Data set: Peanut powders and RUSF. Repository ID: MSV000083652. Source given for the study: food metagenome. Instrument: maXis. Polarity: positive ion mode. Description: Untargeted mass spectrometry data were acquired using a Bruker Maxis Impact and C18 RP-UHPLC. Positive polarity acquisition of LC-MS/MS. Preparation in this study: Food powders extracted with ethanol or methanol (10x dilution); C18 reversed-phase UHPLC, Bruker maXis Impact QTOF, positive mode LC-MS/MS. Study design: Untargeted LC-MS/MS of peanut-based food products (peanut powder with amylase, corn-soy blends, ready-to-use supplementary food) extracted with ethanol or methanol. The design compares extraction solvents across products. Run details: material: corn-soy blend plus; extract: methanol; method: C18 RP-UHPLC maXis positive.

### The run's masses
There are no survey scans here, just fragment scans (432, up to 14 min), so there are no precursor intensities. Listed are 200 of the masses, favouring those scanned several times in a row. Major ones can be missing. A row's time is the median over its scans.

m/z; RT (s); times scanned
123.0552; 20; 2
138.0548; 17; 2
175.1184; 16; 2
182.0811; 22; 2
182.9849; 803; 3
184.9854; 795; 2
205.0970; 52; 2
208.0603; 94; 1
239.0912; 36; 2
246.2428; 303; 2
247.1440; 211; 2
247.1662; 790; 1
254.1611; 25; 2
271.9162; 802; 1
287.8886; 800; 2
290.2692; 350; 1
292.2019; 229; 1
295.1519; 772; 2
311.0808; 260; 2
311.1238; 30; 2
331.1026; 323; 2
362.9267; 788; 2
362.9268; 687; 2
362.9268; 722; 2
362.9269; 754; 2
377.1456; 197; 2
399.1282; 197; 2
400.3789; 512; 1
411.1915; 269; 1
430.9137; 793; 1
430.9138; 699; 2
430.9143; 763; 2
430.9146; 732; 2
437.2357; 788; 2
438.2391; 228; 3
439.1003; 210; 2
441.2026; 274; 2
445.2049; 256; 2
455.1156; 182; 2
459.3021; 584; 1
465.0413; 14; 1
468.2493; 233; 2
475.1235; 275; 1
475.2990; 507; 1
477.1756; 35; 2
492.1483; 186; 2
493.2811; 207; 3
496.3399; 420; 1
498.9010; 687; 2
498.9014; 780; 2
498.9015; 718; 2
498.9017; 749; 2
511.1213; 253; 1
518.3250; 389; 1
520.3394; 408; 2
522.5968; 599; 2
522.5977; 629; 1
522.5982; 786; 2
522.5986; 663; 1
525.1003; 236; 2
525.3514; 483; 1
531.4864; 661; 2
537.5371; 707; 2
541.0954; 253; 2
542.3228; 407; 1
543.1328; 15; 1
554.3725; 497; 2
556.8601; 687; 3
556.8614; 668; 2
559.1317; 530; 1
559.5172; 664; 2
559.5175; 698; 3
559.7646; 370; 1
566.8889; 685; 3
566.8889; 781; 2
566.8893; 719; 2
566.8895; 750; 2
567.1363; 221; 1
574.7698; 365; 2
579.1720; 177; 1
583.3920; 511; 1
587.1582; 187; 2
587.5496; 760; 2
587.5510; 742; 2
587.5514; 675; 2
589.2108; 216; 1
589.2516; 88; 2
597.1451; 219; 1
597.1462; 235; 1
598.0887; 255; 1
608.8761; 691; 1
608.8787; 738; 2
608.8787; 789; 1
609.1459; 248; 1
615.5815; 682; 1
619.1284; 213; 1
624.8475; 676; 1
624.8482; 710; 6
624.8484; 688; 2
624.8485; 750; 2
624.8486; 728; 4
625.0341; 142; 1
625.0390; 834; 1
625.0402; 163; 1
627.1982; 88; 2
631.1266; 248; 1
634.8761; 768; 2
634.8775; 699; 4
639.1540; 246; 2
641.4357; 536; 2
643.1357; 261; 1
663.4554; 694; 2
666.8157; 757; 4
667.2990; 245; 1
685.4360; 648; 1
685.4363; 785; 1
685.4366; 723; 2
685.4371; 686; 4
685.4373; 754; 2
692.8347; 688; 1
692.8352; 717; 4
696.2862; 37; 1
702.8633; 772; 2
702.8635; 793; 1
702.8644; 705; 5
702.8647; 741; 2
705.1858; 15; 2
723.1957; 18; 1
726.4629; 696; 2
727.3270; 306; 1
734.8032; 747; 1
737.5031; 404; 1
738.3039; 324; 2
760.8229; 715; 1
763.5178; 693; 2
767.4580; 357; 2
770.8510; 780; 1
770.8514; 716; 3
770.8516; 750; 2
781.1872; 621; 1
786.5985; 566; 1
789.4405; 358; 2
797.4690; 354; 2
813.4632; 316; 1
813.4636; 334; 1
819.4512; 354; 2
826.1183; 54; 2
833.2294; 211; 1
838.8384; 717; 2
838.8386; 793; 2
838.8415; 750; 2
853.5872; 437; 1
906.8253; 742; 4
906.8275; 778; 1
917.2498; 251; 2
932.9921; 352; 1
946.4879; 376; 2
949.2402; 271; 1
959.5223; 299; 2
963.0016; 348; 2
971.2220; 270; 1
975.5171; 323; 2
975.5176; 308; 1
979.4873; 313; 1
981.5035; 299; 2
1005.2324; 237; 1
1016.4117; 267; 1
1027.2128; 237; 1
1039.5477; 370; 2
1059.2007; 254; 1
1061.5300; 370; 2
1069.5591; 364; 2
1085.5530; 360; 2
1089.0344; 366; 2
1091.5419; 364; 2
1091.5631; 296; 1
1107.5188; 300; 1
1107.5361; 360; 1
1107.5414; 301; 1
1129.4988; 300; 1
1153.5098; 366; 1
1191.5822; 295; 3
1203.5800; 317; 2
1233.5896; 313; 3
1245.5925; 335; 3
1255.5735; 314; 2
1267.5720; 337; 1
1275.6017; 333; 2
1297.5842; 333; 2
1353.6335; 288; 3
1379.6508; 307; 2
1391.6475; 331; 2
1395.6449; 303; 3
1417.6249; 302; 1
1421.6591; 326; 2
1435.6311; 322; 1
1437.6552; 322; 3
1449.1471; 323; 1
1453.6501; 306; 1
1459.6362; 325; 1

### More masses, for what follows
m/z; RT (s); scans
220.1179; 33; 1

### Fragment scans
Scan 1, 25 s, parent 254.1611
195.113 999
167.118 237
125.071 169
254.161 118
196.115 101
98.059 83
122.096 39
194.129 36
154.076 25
Tentatively Verpacamide A, NC(N)=NCCCC1NC(=O)C2CCCN2C1=O or a related isomer (C11H19N5O2, [M+H]+). Estimated probability 0.68. Class: Carboxylic acids and derivatives.
Peaks: 98.059: C5H8NO+; 125.071: C6H9N2O+; 167.118: C9H15N2O+ (loss of C2H5N3O); 195.113: C10H15N2O2+ (loss of CH5N3); 254.161: C11H20N5O2+ (precursor)

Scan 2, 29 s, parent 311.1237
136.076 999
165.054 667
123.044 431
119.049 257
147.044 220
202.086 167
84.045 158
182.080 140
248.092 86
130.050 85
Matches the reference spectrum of Glutamyltyrosine. Formula C14H18N2O6, ion [M+H]+, structure NC(CCC(=O)NC(Cc1ccc(O)cc1)C(=O)O)C(=O)O.
Peaks: 84.045: C4H6NO+; 119.049: C8H7O+; 123.044: C7H7O2+; 130.050: C5H8NO3+ from *C(=O)CCC(N)C(=O)O; 136.076: C8H10NO+ tyrosine immonium; 147.044: C9H7O2+; 165.054: C9H9O3+ from *C(Cc1ccc(O)cc1)C(=O)O; 182.080: C9H12NO3+ from *NC(Cc1ccc(O)cc1)C(=O)O; 202.086: C12H12NO2+; 248.092: C13H14NO4+ (loss of CH5NO2)

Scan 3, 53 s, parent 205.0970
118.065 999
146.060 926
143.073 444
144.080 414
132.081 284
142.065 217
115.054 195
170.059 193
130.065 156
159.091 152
Neutral formula C11H12N2O2 ([M+H]+); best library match Tryptophan, SMILES NC(Cc1c[nH]c2ccccc12)C(=O)O.
Peaks: 115.054: C9H7+ (loss of C2H6N2O2); 118.065: C8H8N+ from *c1c[nH]c2ccccc12; 130.065: C9H8N+ indolylmethyl (quinolinium); 132.081: C9H10N+ from *Cc1c[nH]c2ccccc12; 142.065: C10H8N+ (loss of CH5NO2); 143.073: C10H9N+•; 144.080: C10H10N+ (loss of CH3NO2); 146.060: C9H8NO+ (loss of C2H5NO); 159.091: C10H11N2+ tryptophan immonium; 170.059: C11H8NO+ (loss of H2O + NH3)

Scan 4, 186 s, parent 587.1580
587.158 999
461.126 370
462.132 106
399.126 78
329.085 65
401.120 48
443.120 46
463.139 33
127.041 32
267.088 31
Tentatively Cc1occc(=O)c1OC1OC(COC(=O)CC(C)(O)CC(=O)O)C(O)C(O)C1OC1OCC(O)(CO)C1O or a related isomer (C23H32O16, [M+Na]+). Estimated probability 0.67.
Peaks: 329.085: C12H18NaO9+; 399.126: C16H24NaO10+; 401.120: C19H22NaO8+; 443.120: C19H23O12+; 461.126: C17H26NaO13+; 587.158: C23H32NaO16+ (precursor)

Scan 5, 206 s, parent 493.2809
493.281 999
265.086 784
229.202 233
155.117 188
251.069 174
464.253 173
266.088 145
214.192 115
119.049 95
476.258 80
Tentatively O=C1C2c3cc(ccc3OC2c2ccc(O)cc2)C2CC(O)=NCCCN1CCCCNCCCN2 or a related isomer (C28H36N4O4, [M+H]+). Estimated probability 0.51.
Ranked candidates for C28H36N4O4 [M+H]+: O=C1C2c3cc(ccc3OC2c2ccc(O)cc2)C2CC(O)=NCCCN1CCCCNCCCN2, p=0.35; O=C1CC2NCCCNCCCCN(CCCN1)C(=O)C=Cc1ccc(O)c(c1)Oc1ccc2cc1, p=0.12; O=C1CC2NCCCNCCCCN(CCCN1)C(=O)C1c3c(cccc32)OC1c1ccc(O)cc1, p=0.11; O=C1CC2NCCCCNCCCN(CCCN1)C(=O)C1c3cc2ccc3OC1c1ccc(O)cc1, p=0.06; something else, p=0.36
Peaks: 119.049: C8H7O+; 229.202: C11H25N4O+; 251.069: C14H9N3O2+•; 265.086: C17H13O3+; 464.253: C27H34N3O4+ (loss of CH3N); 493.281: C28H37N4O4+ (precursor)

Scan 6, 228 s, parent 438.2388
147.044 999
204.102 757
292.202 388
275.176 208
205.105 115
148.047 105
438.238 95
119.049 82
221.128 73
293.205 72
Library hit: Dicoumaroyl Spermidine; C25H31N3O4; [M+H]+; O=C(C=Cc1ccc(O)cc1)NCCCCNCCCNC(=O)C=Cc1ccc(O)cc1. Stereochemistry is not determined.
Peaks: 119.049: C8H7O+ from *C=Cc1ccc(O)cc1; 147.044: C9H7O2+ coumaroyl acylium; 204.102: C12H14NO2+ from *CCCNC(=O)C=Cc1ccc(O)cc1; 221.128: C12H17N2O2+ from *NCCCNC(=O)C=Cc1ccc(O)cc1; 275.176: C16H23N2O2+; 292.202: C16H26N3O2+; 438.238: C25H32N3O4+ (precursor)

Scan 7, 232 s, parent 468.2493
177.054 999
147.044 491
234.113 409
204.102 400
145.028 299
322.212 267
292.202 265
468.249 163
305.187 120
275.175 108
Tentatively COc1cc(C=CC(=O)NCCCCN(CCCN)C(=O)C=Cc2ccc(O)cc2)ccc1O or a related isomer (C26H33N3O5, [M+H]+). Estimated probability 0.53.
Ranked candidates for C26H33N3O5 [M+H]+: COc1cc(C=CC(=O)NCCCCN(CCCN)C(=O)C=Cc2ccc(O)cc2)ccc1O, p=0.12; COc1cc(C=CC(=O)NCCCCNCCCNC(=O)C=Cc2ccc(O)cc2)ccc1O, p=0.11; COc1cc(C=CC(=O)N(CCCCN)CCCNC(=O)C=Cc2ccc(O)cc2)ccc1O, p=0.10; COc1cc(C=CC(=O)NCCCNCCCCNC(=O)C=Cc2ccc(O)cc2)ccc1O, p=0.05; something else, p=0.62
Peaks: 145.028: C9H5O2+; 147.044: C9H7O2+; 177.054: C10H9O3+; 204.102: C12H14NO2+; 234.113: C13H16NO3+; 275.175: C16H23N2O2+; 292.202: C16H26N3O2+; 305.187: C17H25N2O3+; 322.212: C17H28N3O3+; 468.249: C26H34N3O5+ (precursor)

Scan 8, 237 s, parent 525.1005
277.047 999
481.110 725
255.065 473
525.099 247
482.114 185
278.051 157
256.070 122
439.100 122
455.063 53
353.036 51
[M+Na]+ of C24H22O12; probably Malonyldaidzin, O=C(O)CC(=O)OCC1OC(Oc2ccc3c(=O)c(-c4ccc(O)cc4)coc3c2)C(O)C(O)C1O or a near isomer. Estimated probability 0.83.
Ranked candidates for C24H22O12 [M+Na]+: Malonyldaidzin, O=C(O)CC(=O)OCC1OC(Oc2ccc3c(=O)c(-c4ccc(O)cc4)coc3c2)C(O)C(O)C1O, p=0.43; O=C(O)CC(=O)OCC1OC(Oc2cc(O)c3c(=O)c(-c4ccccc4)coc3c2)C(O)C(O)C1O, p=0.07; something else, p=0.50
Peaks: 255.065: C15H11O4+; 277.047: C15H10NaO4+; 439.100: C21H20NaO9+ (loss of C3H2O3); 455.063: C22H15O11+; 481.110: C23H22NaO10+ (loss of CO2); 525.099: C24H22NaO12+ (precursor)

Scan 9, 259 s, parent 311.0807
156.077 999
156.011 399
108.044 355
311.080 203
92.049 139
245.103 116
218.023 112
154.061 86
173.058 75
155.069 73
Likely Sulfadimethoxine, COc1cc(NS(=O)(=O)c2ccc(N)cc2)nc(OC)n1 (C12H14N4O4S, [M+H]+). Estimated probability 0.79.
Ranked candidates for C12H14N4O4S [M+H]+: Sulfadimethoxine, COc1cc(NS(=O)(=O)c2ccc(N)cc2)nc(OC)n1, p=0.79; sulphamoprine, COc1cc(OC)nc(NS(=O)(=O)c2ccc(N)cc2)n1, p=0.09; Sulfadoxine, COc1ncnc(NS(=O)(=O)c2ccc(N)cc2)c1OC, p=0.05; something else, p=0.07
Peaks: 92.049: C6H6N+ from *c1ccc(N)cc1; 108.044: C6H6NO+; 154.061: C6H8N3O2+ from *Nc1cc(OC)nc(OC)n1; 156.011: C6H6NO2S+ from *S(=O)(=O)c1ccc(N)cc1; 156.077: C6H10N3O2+ from *Nc1cc(OC)nc(OC)n1; 218.023: C6H8N3O4S+ from *S(=O)(=O)Nc1cc(OC)nc(OC)n1; 245.103: C12H13N4O2+ (loss of H2O2S); 311.080: C12H15N4O4S+ (precursor)

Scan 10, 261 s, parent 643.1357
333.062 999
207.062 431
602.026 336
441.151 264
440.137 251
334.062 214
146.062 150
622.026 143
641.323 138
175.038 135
Elutes with scan 9, and the two masses fit one molecule, C12H14N4O4S, as [M+H]+ there and [2M+Na]+ here. Likely Sulfadimethoxine, COc1cc(NS(=O)(=O)c2ccc(N)cc2)nc(OC)n1 (C12H14N4O4S, [2M+Na]+). Estimated probability 0.73. Class: Benzene and substituted derivatives. Another ion of the same compound would help confirm this.

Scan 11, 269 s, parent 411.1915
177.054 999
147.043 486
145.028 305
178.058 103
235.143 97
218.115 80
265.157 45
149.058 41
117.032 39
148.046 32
Likely COc1cc(C=CC(=O)NCCCCNC(=O)C=Cc2ccc(O)cc2)ccc1O (C23H26N2O5, [M+H]+). Estimated probability 0.72. Class: Cinnamic acids and derivatives.
Ranked candidates for C23H26N2O5 [M+H]+: COc1cc(C=CC(=O)NCCCCNC(=O)C=Cc2ccc(O)cc2)ccc1O, p=0.72; Coumaroyl feruloylputrescine, COc1cc(C=CC(=O)N(CCCCN)C(=O)C=Cc2ccc(O)cc2)ccc1O, p=0.04; something else, p=0.24
Peaks: 145.028: C9H5O2+; 147.043: C9H7O2+ coumaroyl acylium; 177.054: C10H9O3+ feruloyl acylium; 235.143: C13H19N2O2+ from *NCCCCNC(=O)C=Cc1ccc(O)cc1

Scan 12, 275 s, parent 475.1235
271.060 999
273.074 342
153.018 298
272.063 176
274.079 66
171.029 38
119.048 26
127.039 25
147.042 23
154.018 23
[M+H]+ of C23H22O11; probably Apigenin 7-O-(6''-O-acetylglucoside), CC(=O)OCC1OC(Oc2cc(O)c3c(=O)cc(-c4ccc(O)cc4)oc3c2)C(O)C(O)C1O or a near isomer. Estimated probability 0.71. Class: Flavonoids.
Peaks: 153.018: C7H5O4+; 271.060: C15H11O5+

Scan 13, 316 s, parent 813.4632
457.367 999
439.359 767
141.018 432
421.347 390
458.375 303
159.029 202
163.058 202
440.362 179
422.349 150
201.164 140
Tentatively Kudzusaponin SA1, CC1(C)CC2C3=CCC4C5(C)CCC(OC6OC(C(=O)O)C(O)C(O)C6OC6OC(CO)C(O)C(O)C6O)C(C)(CO)C5CCC4(C)C3(C)CCC2(C)C(O)C1O or a related isomer (C42H68O15, [M+H]+). Estimated probability 0.52.
Ranked candidates for C42H68O15 [M+H]+: Kudzusaponin SA1, CC1(C)CC2C3=CCC4C5(C)CCC(OC6OC(C(=O)O)C(O)C(O)C6OC6OC(CO)C(O)C(O)C6O)C(C)(CO)C5CCC4(C)C3(C)CCC2(C)C(O)C1O, p=0.35; CC1(CO)CCC2(CO)C(O)CC3(C)C(=CCC4C5(C)CCC(OC6OC(C(=O)O)C(O)C(OC7OC(CO)C(O)C(O)C7O)C6O)C(C)(C)C5CCC43C)C2C1, p=0.04; CC1(CO)CC(O)C2(C)CCC3(C)C(=CCC4C5(C)CCC(OC6OC(C(=O)O)C(O)C(O)C6OC6OC(CO)C(O)C(O)C6O)C(C)(CO)C5CCC43C)C2C1, p=0.04; something else, p=0.57
Peaks: 141.018: C6H5O4+; 159.029: C6H7O5+; 201.164: C15H21+; 421.347: C30H45O+; 439.359: C30H47O2+; 457.367: C30H49O3+; 458.375: C30H50O3+•

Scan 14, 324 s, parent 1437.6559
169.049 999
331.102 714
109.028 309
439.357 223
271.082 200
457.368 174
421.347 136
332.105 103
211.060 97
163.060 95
Level 2: soyasaponin Ab | C67H104O33 | [M+H]+ | C12(C)CCC3C(C)(CO)C(OC4OC(C(=O)O)C(O)C(O)C4OC4OC(CO)C(O)C(O)C4OC4OC(CO)C(O)C(O)C4O)CCC3(C)C1CC=C1C3CC(C)(C)C(O)C(OC4OCC(O)C(OC5OC(COC(C)=O)C(OC(C)=O)C(OC(C)=O)C5OC(C)=O)C4O)C3(C)CCC12C Isomers are not excluded.

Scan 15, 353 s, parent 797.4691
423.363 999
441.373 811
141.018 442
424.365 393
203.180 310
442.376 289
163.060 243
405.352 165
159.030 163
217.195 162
Tentatively Soyasaponin III, CC1(C)CC(O)C2(C)CCC3(C)C(=CCC4C5(C)CCC(OC6OC(C(=O)O)C(O)C(O)C6OC6OC(CO)C(O)C(O)C6O)C(C)(CO)C5CCC43C)C2C1 or a related isomer (C42H68O14, [M+H]+). Estimated probability 0.69.
Peaks: 141.018: C6H5O4+; 159.030: C6H7O5+; 163.060: C6H11O5+; 203.180: C15H23+; 217.195: C16H25+; 405.352: C30H45+; 423.363: C30H47O+; 441.373: C30H49O2+

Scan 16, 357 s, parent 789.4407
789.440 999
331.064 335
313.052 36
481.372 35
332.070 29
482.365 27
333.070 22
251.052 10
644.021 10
[M+Na]+ of C41H66O13; probably Soyasaponin IV, CC1(C)CC(O)C2(C)CCC3(C)C(=CCC4C5(C)CCC(OC6OC(C(=O)O)C(O)C(O)C6OC6OCC(O)C(O)C6O)C(C)(CO)C5CCC43C)C2C1 or a near isomer. Estimated probability 0.79.
Ranked candidates for C41H66O13 [M+Na]+: Soyasaponin IV, CC1(C)CC(O)C2(C)CCC3(C)C(=CCC4C5(C)CCC(OC6OC(C(=O)O)C(O)C(O)C6OC6OCC(O)C(O)C6O)C(C)(CO)C5CCC43C)C2C1, p=0.23; something else, p=0.77
Peaks: 313.052: C11H14NaO9+; 331.064: C11H16NaO10+; 481.372: C25H53O8+; 789.440: C41H66NaO13+ (precursor)

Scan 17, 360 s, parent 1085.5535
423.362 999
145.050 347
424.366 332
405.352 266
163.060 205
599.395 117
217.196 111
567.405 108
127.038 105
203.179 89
[M+H]+ of C54H84O22; probably CC1=C(O)C(=O)CC(OC2CC(C)(C)CC3C4=CCC5C6(C)CCC(OC7OC(C(=O)O)C(O)C(O)C7OC7OC(CO)C(O)C(O)C7OC7OC(CO)C(O)C(O)C7O)C(C)(CO)C6CCC5(C)C4(C)CCC23C)O1 or a near isomer. Estimated probability 0.70. Class: Prenol lipids.
Peaks: 127.038: C6H7O3+; 145.050: C6H9O4+; 163.060: C6H11O5+; 203.179: C15H23+; 217.196: C16H25+; 405.352: C30H45+; 423.362: C30H47O+; 599.395: C36H55O7+

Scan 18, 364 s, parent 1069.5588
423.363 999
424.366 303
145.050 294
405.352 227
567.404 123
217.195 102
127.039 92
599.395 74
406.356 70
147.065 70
[M+H]+ of C54H84O21; probably Soyasaponin bg, CC1=C(O)C(=O)CC(OC2CC(C)(C)CC3C4=CCC5C6(C)CCC(OC7OC(C(=O)O)C(O)C(O)C7OC7OC(CO)C(O)C(O)C7OC7OC(C)C(O)C(O)C7O)C(C)(CO)C6CCC5(C)C4(C)CCC23C)O1 or a near isomer. Estimated probability 0.72.
Peaks: 127.039: C6H7O3+; 145.050: C6H9O4+; 147.065: C6H11O4+; 217.195: C16H25+; 405.352: C30H45+; 423.363: C30H47O+; 599.395: C36H55O7+

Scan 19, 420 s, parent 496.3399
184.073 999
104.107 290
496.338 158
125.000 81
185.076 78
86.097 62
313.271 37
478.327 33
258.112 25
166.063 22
Level 3: LPC 16:0 | C24H50NO7P | [M+H]+. Branching and the place of the chain on the backbone are not determined.
Peaks: 104.107: C5H14NO+; 125.000: C2H6O4P+; 184.073: C5H15NO4P+; 496.338: C24H51NO7P+ (precursor)

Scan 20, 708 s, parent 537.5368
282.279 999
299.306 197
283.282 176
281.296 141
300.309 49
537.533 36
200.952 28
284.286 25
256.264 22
Tentatively N-[2-(hexadecanoylamino)ethyl]hexadecanamide, CCCCCCCCCCCCCCCC(=O)NCCNC(=O)CCCCCCCCCCCCCCC or a related isomer (C34H68N2O2, [M+H]+). Estimated probability 0.68. Class: Fatty Acyls.
Peaks: 282.279: C18H36NO+; 299.306: C18H39N2O+; 537.533: C34H69N2O2+ (precursor)

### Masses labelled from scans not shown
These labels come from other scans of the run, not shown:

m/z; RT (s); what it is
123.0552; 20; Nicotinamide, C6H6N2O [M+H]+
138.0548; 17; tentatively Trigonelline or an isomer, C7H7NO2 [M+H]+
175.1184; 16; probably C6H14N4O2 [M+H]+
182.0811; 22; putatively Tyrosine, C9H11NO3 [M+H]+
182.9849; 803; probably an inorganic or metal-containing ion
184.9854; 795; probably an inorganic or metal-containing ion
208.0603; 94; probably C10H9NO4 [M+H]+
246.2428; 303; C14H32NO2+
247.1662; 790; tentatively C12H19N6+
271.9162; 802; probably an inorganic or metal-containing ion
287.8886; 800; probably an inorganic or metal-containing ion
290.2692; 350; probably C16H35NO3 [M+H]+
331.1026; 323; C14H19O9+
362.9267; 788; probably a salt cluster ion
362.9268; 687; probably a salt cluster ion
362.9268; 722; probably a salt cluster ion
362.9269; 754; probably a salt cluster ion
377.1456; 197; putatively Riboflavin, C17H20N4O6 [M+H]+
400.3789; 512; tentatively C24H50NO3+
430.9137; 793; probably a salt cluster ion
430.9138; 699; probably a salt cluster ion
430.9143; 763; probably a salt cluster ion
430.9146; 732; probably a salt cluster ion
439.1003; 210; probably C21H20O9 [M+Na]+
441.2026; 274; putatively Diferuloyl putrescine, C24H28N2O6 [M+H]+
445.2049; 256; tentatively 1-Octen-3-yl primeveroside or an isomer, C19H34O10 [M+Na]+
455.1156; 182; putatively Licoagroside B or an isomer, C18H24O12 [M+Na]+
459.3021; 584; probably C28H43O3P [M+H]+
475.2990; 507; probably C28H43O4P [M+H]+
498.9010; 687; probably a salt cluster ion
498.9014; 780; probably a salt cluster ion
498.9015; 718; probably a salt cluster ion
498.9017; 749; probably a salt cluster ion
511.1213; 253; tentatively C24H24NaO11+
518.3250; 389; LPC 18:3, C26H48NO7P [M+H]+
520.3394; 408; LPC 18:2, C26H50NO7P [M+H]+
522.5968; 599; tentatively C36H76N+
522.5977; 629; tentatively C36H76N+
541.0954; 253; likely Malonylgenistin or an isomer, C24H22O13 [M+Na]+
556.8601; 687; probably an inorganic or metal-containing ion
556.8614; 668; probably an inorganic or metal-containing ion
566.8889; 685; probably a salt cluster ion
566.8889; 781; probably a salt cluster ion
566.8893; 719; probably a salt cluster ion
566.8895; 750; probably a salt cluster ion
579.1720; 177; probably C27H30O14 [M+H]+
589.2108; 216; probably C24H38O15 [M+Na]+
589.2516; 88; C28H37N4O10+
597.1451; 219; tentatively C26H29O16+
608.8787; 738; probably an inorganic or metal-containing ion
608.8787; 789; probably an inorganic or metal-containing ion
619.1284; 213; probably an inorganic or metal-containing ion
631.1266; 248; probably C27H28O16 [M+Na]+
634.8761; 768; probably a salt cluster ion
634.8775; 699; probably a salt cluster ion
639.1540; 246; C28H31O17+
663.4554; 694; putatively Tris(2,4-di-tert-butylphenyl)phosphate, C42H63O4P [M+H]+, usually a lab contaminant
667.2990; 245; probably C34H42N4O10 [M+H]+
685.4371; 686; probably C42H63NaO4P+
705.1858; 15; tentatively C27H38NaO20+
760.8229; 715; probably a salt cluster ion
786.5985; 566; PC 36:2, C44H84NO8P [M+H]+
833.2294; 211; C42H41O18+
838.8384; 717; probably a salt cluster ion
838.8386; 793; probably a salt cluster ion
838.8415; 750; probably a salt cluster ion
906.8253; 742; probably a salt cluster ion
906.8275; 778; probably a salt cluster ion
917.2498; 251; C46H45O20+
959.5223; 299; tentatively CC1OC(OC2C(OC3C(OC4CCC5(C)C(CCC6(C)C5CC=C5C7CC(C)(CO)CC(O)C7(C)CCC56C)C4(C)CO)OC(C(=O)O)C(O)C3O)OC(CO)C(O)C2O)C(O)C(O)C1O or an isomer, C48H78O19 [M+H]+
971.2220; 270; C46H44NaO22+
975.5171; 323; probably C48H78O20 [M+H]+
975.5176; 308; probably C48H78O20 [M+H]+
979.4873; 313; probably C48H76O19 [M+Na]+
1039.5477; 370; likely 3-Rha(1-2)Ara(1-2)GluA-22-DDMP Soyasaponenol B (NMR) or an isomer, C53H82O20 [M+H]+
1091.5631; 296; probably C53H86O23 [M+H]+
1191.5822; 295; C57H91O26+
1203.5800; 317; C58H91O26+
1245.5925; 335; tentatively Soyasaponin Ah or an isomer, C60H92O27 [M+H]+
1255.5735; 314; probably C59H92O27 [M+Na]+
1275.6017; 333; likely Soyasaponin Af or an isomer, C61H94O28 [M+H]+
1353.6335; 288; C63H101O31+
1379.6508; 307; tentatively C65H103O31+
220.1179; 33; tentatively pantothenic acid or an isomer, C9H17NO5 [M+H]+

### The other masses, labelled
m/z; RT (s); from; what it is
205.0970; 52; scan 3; putatively Tryptophan, C11H12N2O2 [M+H]+
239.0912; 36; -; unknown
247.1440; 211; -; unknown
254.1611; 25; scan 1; tentatively Verpacamide A or an isomer, C11H19N5O2 [M+H]+
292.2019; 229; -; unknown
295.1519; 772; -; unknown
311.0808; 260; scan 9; likely Sulfadimethoxine, C12H14N4O4S [M+H]+, often an added standard
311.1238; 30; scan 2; putatively Glutamyltyrosine, C14H18N2O6 [M+H]+
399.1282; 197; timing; probably [M+Na]+ of the molecule that gives 377.1456 (putatively Riboflavin)
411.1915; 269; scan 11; likely COc1cc(C=CC(=O)NCCCCNC(=O)C=Cc2ccc(O)cc2)ccc1O, C23H26N2O5 [M+H]+
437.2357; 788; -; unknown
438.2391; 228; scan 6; putatively Dicoumaroyl Spermidine, C25H31N3O4 [M+H]+
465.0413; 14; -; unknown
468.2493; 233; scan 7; tentatively COc1cc(C=CC(=O)NCCCCN(CCCN)C(=O)C=Cc2ccc(O)cc2)ccc1O or an isomer, C26H33N3O5 [M+H]+
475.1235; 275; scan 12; likely Apigenin 7-O-(6''-O-acetylglucoside) or an isomer, C23H22O11 [M+H]+
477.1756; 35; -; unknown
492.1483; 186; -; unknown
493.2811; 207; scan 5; tentatively O=C1C2c3cc(ccc3OC2c2ccc(O)cc2)C2CC(O)=NCCCN1CCCCNCCCN2 or an isomer, C28H36N4O4 [M+H]+
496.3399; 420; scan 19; LPC 16:0, C24H50NO7P [M+H]+
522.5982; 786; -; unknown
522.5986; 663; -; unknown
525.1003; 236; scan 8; likely Malonyldaidzin or an isomer, C24H22O12 [M+Na]+
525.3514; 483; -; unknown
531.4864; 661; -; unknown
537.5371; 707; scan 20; tentatively N-[2-(hexadecanoylamino)ethyl]hexadecanamide or an isomer, C34H68N2O2 [M+H]+, usually a lab contaminant
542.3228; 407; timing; probably [M+Na]+ of the molecule that gives 520.3394 (LPC 18:2)
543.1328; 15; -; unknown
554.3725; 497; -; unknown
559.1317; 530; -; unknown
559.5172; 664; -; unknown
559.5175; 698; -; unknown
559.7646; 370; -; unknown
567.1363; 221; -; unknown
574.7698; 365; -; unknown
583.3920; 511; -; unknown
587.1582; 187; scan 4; tentatively Cc1occc(=O)c1OC1OC(COC(=O)CC(C)(O)CC(=O)O)C(O)C(O)C1OC1OCC(O)(CO)C1O or an isomer, C23H32O16 [M+Na]+
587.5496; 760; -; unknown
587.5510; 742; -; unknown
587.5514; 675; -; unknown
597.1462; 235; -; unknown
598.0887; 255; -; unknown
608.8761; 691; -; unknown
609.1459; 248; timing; probably [M+H]+ of the molecule that gives 631.1266 (C27H28O16)
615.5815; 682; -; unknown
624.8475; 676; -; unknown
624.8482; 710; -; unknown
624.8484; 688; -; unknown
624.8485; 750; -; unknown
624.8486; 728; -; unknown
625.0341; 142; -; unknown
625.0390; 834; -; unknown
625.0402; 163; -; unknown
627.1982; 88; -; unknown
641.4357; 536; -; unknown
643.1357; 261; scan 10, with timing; probably [2M+Na]+ of the molecule that gives 311.0808 (likely Sulfadimethoxine), often an added standard
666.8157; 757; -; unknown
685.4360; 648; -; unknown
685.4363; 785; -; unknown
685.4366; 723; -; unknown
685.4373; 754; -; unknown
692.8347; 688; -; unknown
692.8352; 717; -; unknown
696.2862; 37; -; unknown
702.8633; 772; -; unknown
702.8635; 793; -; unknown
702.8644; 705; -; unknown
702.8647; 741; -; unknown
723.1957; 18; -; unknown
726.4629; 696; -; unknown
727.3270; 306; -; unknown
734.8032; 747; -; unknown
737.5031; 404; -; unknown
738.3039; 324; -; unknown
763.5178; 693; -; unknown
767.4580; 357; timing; probably [M+H]+ of the molecule that gives 789.4405 (likely Soyasaponin IV or an isomer)
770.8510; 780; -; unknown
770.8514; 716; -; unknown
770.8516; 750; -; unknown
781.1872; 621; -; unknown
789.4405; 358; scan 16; likely Soyasaponin IV or an isomer, C41H66O13 [M+Na]+
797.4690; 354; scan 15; tentatively Soyasaponin III or an isomer, C42H68O14 [M+H]+
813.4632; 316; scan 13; tentatively Kudzusaponin SA1 or an isomer, C42H68O15 [M+H]+
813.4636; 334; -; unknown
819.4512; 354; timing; probably [M+Na]+ of the molecule that gives 797.4690 (tentatively Soyasaponin III or an isomer)
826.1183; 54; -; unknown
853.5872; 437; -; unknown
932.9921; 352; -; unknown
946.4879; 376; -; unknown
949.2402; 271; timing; probably [2M+H]+ of the molecule that gives 475.1235 (likely Apigenin 7-O-(6''-O-acetylglucoside) or an isomer)
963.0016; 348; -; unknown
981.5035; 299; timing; probably [M+Na]+ of the molecule that gives 959.5223 (C48H78O19)
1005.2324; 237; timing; probably [2M+H]+ of the molecule that gives 525.1003 (likely Malonyldaidzin or an isomer)
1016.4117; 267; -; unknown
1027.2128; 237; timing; probably [2M+Na]+ of the molecule that gives 525.1003 (likely Malonyldaidzin or an isomer)
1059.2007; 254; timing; probably [2M+Na]+ of the molecule that gives 541.0954 (likely Malonylgenistin or an isomer)
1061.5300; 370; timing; probably [M+Na]+ of the molecule that gives 1039.5477 (C53H82O20)
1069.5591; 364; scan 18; likely Soyasaponin bg or an isomer, C54H84O21 [M+H]+
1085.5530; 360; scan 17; likely CC1=C(O)C(=O)CC(OC2CC(C)(C)CC3C4=CCC5C6(C)CCC(OC7OC(C(=O)O)C(O)C(O)C7OC7OC(CO)C(O)C(O)C7OC7OC(CO)C(O)C(O)C7O)C(C)(CO)C6CCC5(C)C4(C)CCC23C)O1 or an isomer, C54H84O22 [M+H]+
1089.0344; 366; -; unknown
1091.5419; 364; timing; probably [M+Na]+ of the molecule that gives 1069.5591 (likely Soyasaponin bg or an isomer)
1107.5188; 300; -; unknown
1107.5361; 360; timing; probably [M+Na]+ of the molecule that gives 1085.5530 (C54H84O22)
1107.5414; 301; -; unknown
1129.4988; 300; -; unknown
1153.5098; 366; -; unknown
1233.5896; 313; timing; probably [M+H]+ of the molecule that gives 1255.5735 (C59H92O27)
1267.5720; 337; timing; probably [M+Na]+ of the molecule that gives 1245.5925 (tentatively Soyasaponin Ah or an isomer)
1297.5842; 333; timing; probably [M+Na]+ of the molecule that gives 1275.6017 (likely Soyasaponin Af or an isomer)
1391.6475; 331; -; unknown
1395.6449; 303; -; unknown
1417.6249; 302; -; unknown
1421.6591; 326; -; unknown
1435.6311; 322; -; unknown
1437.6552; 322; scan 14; putatively soyasaponin Ab or an isomer, C67H104O33 [M+H]+
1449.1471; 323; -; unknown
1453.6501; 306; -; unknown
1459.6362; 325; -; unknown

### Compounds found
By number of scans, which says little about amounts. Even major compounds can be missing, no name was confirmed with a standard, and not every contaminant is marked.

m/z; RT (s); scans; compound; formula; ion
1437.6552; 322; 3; putatively soyasaponin Ab or an isomer; C67H104O33; [M+H]+
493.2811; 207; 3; tentatively O=C1C2c3cc(ccc3OC2c2ccc(O)cc2)C2CC(O)=NCCCN1CCCCNCCCN2 or an isomer; C28H36N4O4; [M+H]+
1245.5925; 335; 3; tentatively Soyasaponin Ah or an isomer; C60H92O27; [M+H]+
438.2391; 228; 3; putatively Dicoumaroyl Spermidine; C25H31N3O4; [M+H]+
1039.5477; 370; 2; likely 3-Rha(1-2)Ara(1-2)GluA-22-DDMP Soyasaponenol B (NMR) or an isomer; C53H82O20; [M+H]+
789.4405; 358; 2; likely Soyasaponin IV or an isomer; C41H66O13; [M+Na]+
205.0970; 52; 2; putatively Tryptophan; C11H12N2O2; [M+H]+
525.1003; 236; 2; likely Malonyldaidzin or an isomer; C24H22O12; [M+Na]+
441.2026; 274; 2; putatively Diferuloyl putrescine; C24H28N2O6; [M+H]+
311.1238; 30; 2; putatively Glutamyltyrosine; C14H18N2O6; [M+H]+
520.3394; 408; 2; LPC 18:2; C26H50NO7P; [M+H]+
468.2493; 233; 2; tentatively COc1cc(C=CC(=O)NCCCCN(CCCN)C(=O)C=Cc2ccc(O)cc2)ccc1O or an isomer; C26H33N3O5; [M+H]+
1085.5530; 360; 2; likely CC1=C(O)C(=O)CC(OC2CC(C)(C)CC3C4=CCC5C6(C)CCC(OC7OC(C(=O)O)C(O)C(O)C7OC7OC(CO)C(O)C(O)C7OC7OC(CO)C(O)C(O)C7O)C(C)(CO)C6CCC5(C)C4(C)CCC23C)O1 or an isomer; C54H84O22; [M+H]+
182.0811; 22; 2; putatively Tyrosine; C9H11NO3; [M+H]+
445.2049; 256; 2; tentatively 1-Octen-3-yl primeveroside or an isomer; C19H34O10; [M+Na]+
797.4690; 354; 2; tentatively Soyasaponin III or an isomer; C42H68O14; [M+H]+
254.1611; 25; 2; tentatively Verpacamide A or an isomer; C11H19N5O2; [M+H]+
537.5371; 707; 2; tentatively N-[2-(hexadecanoylamino)ethyl]hexadecanamide or an isomer, usually a lab contaminant; C34H68N2O2; [M+H]+
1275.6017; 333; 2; likely Soyasaponin Af or an isomer; C61H94O28; [M+H]+
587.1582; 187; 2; tentatively Cc1occc(=O)c1OC1OC(COC(=O)CC(C)(O)CC(=O)O)C(O)C(O)C1OC1OCC(O)(CO)C1O or an isomer; C23H32O16; [M+Na]+
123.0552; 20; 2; Nicotinamide; C6H6N2O; [M+H]+
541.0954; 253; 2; likely Malonylgenistin or an isomer; C24H22O13; [M+Na]+
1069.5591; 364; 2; likely Soyasaponin bg or an isomer; C54H84O21; [M+H]+
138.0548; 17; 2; tentatively Trigonelline or an isomer; C7H7NO2; [M+H]+
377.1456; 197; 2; putatively Riboflavin; C17H20N4O6; [M+H]+
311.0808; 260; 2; likely Sulfadimethoxine, often an added standard; C12H14N4O4S; [M+H]+
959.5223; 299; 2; tentatively CC1OC(OC2C(OC3C(OC4CCC5(C)C(CCC6(C)C5CC=C5C7CC(C)(CO)CC(O)C7(C)CCC56C)C4(C)CO)OC(C(=O)O)C(O)C3O)OC(CO)C(O)C2O)C(O)C(O)C1O or an isomer; C48H78O19; [M+H]+
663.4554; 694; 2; putatively Tris(2,4-di-tert-butylphenyl)phosphate, usually a lab contaminant; C42H63O4P; [M+H]+
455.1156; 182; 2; putatively Licoagroside B or an isomer; C18H24O12; [M+Na]+
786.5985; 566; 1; PC 36:2; C44H84NO8P; [M+H]+
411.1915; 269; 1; likely COc1cc(C=CC(=O)NCCCCNC(=O)C=Cc2ccc(O)cc2)ccc1O; C23H26N2O5; [M+H]+
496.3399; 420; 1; LPC 16:0; C24H50NO7P; [M+H]+
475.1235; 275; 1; likely Apigenin 7-O-(6''-O-acetylglucoside) or an isomer; C23H22O11; [M+H]+
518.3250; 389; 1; LPC 18:3; C26H48NO7P; [M+H]+
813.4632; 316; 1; tentatively Kudzusaponin SA1 or an isomer; C42H68O15; [M+H]+
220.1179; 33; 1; tentatively pantothenic acid or an isomer; C9H17NO5; [M+H]+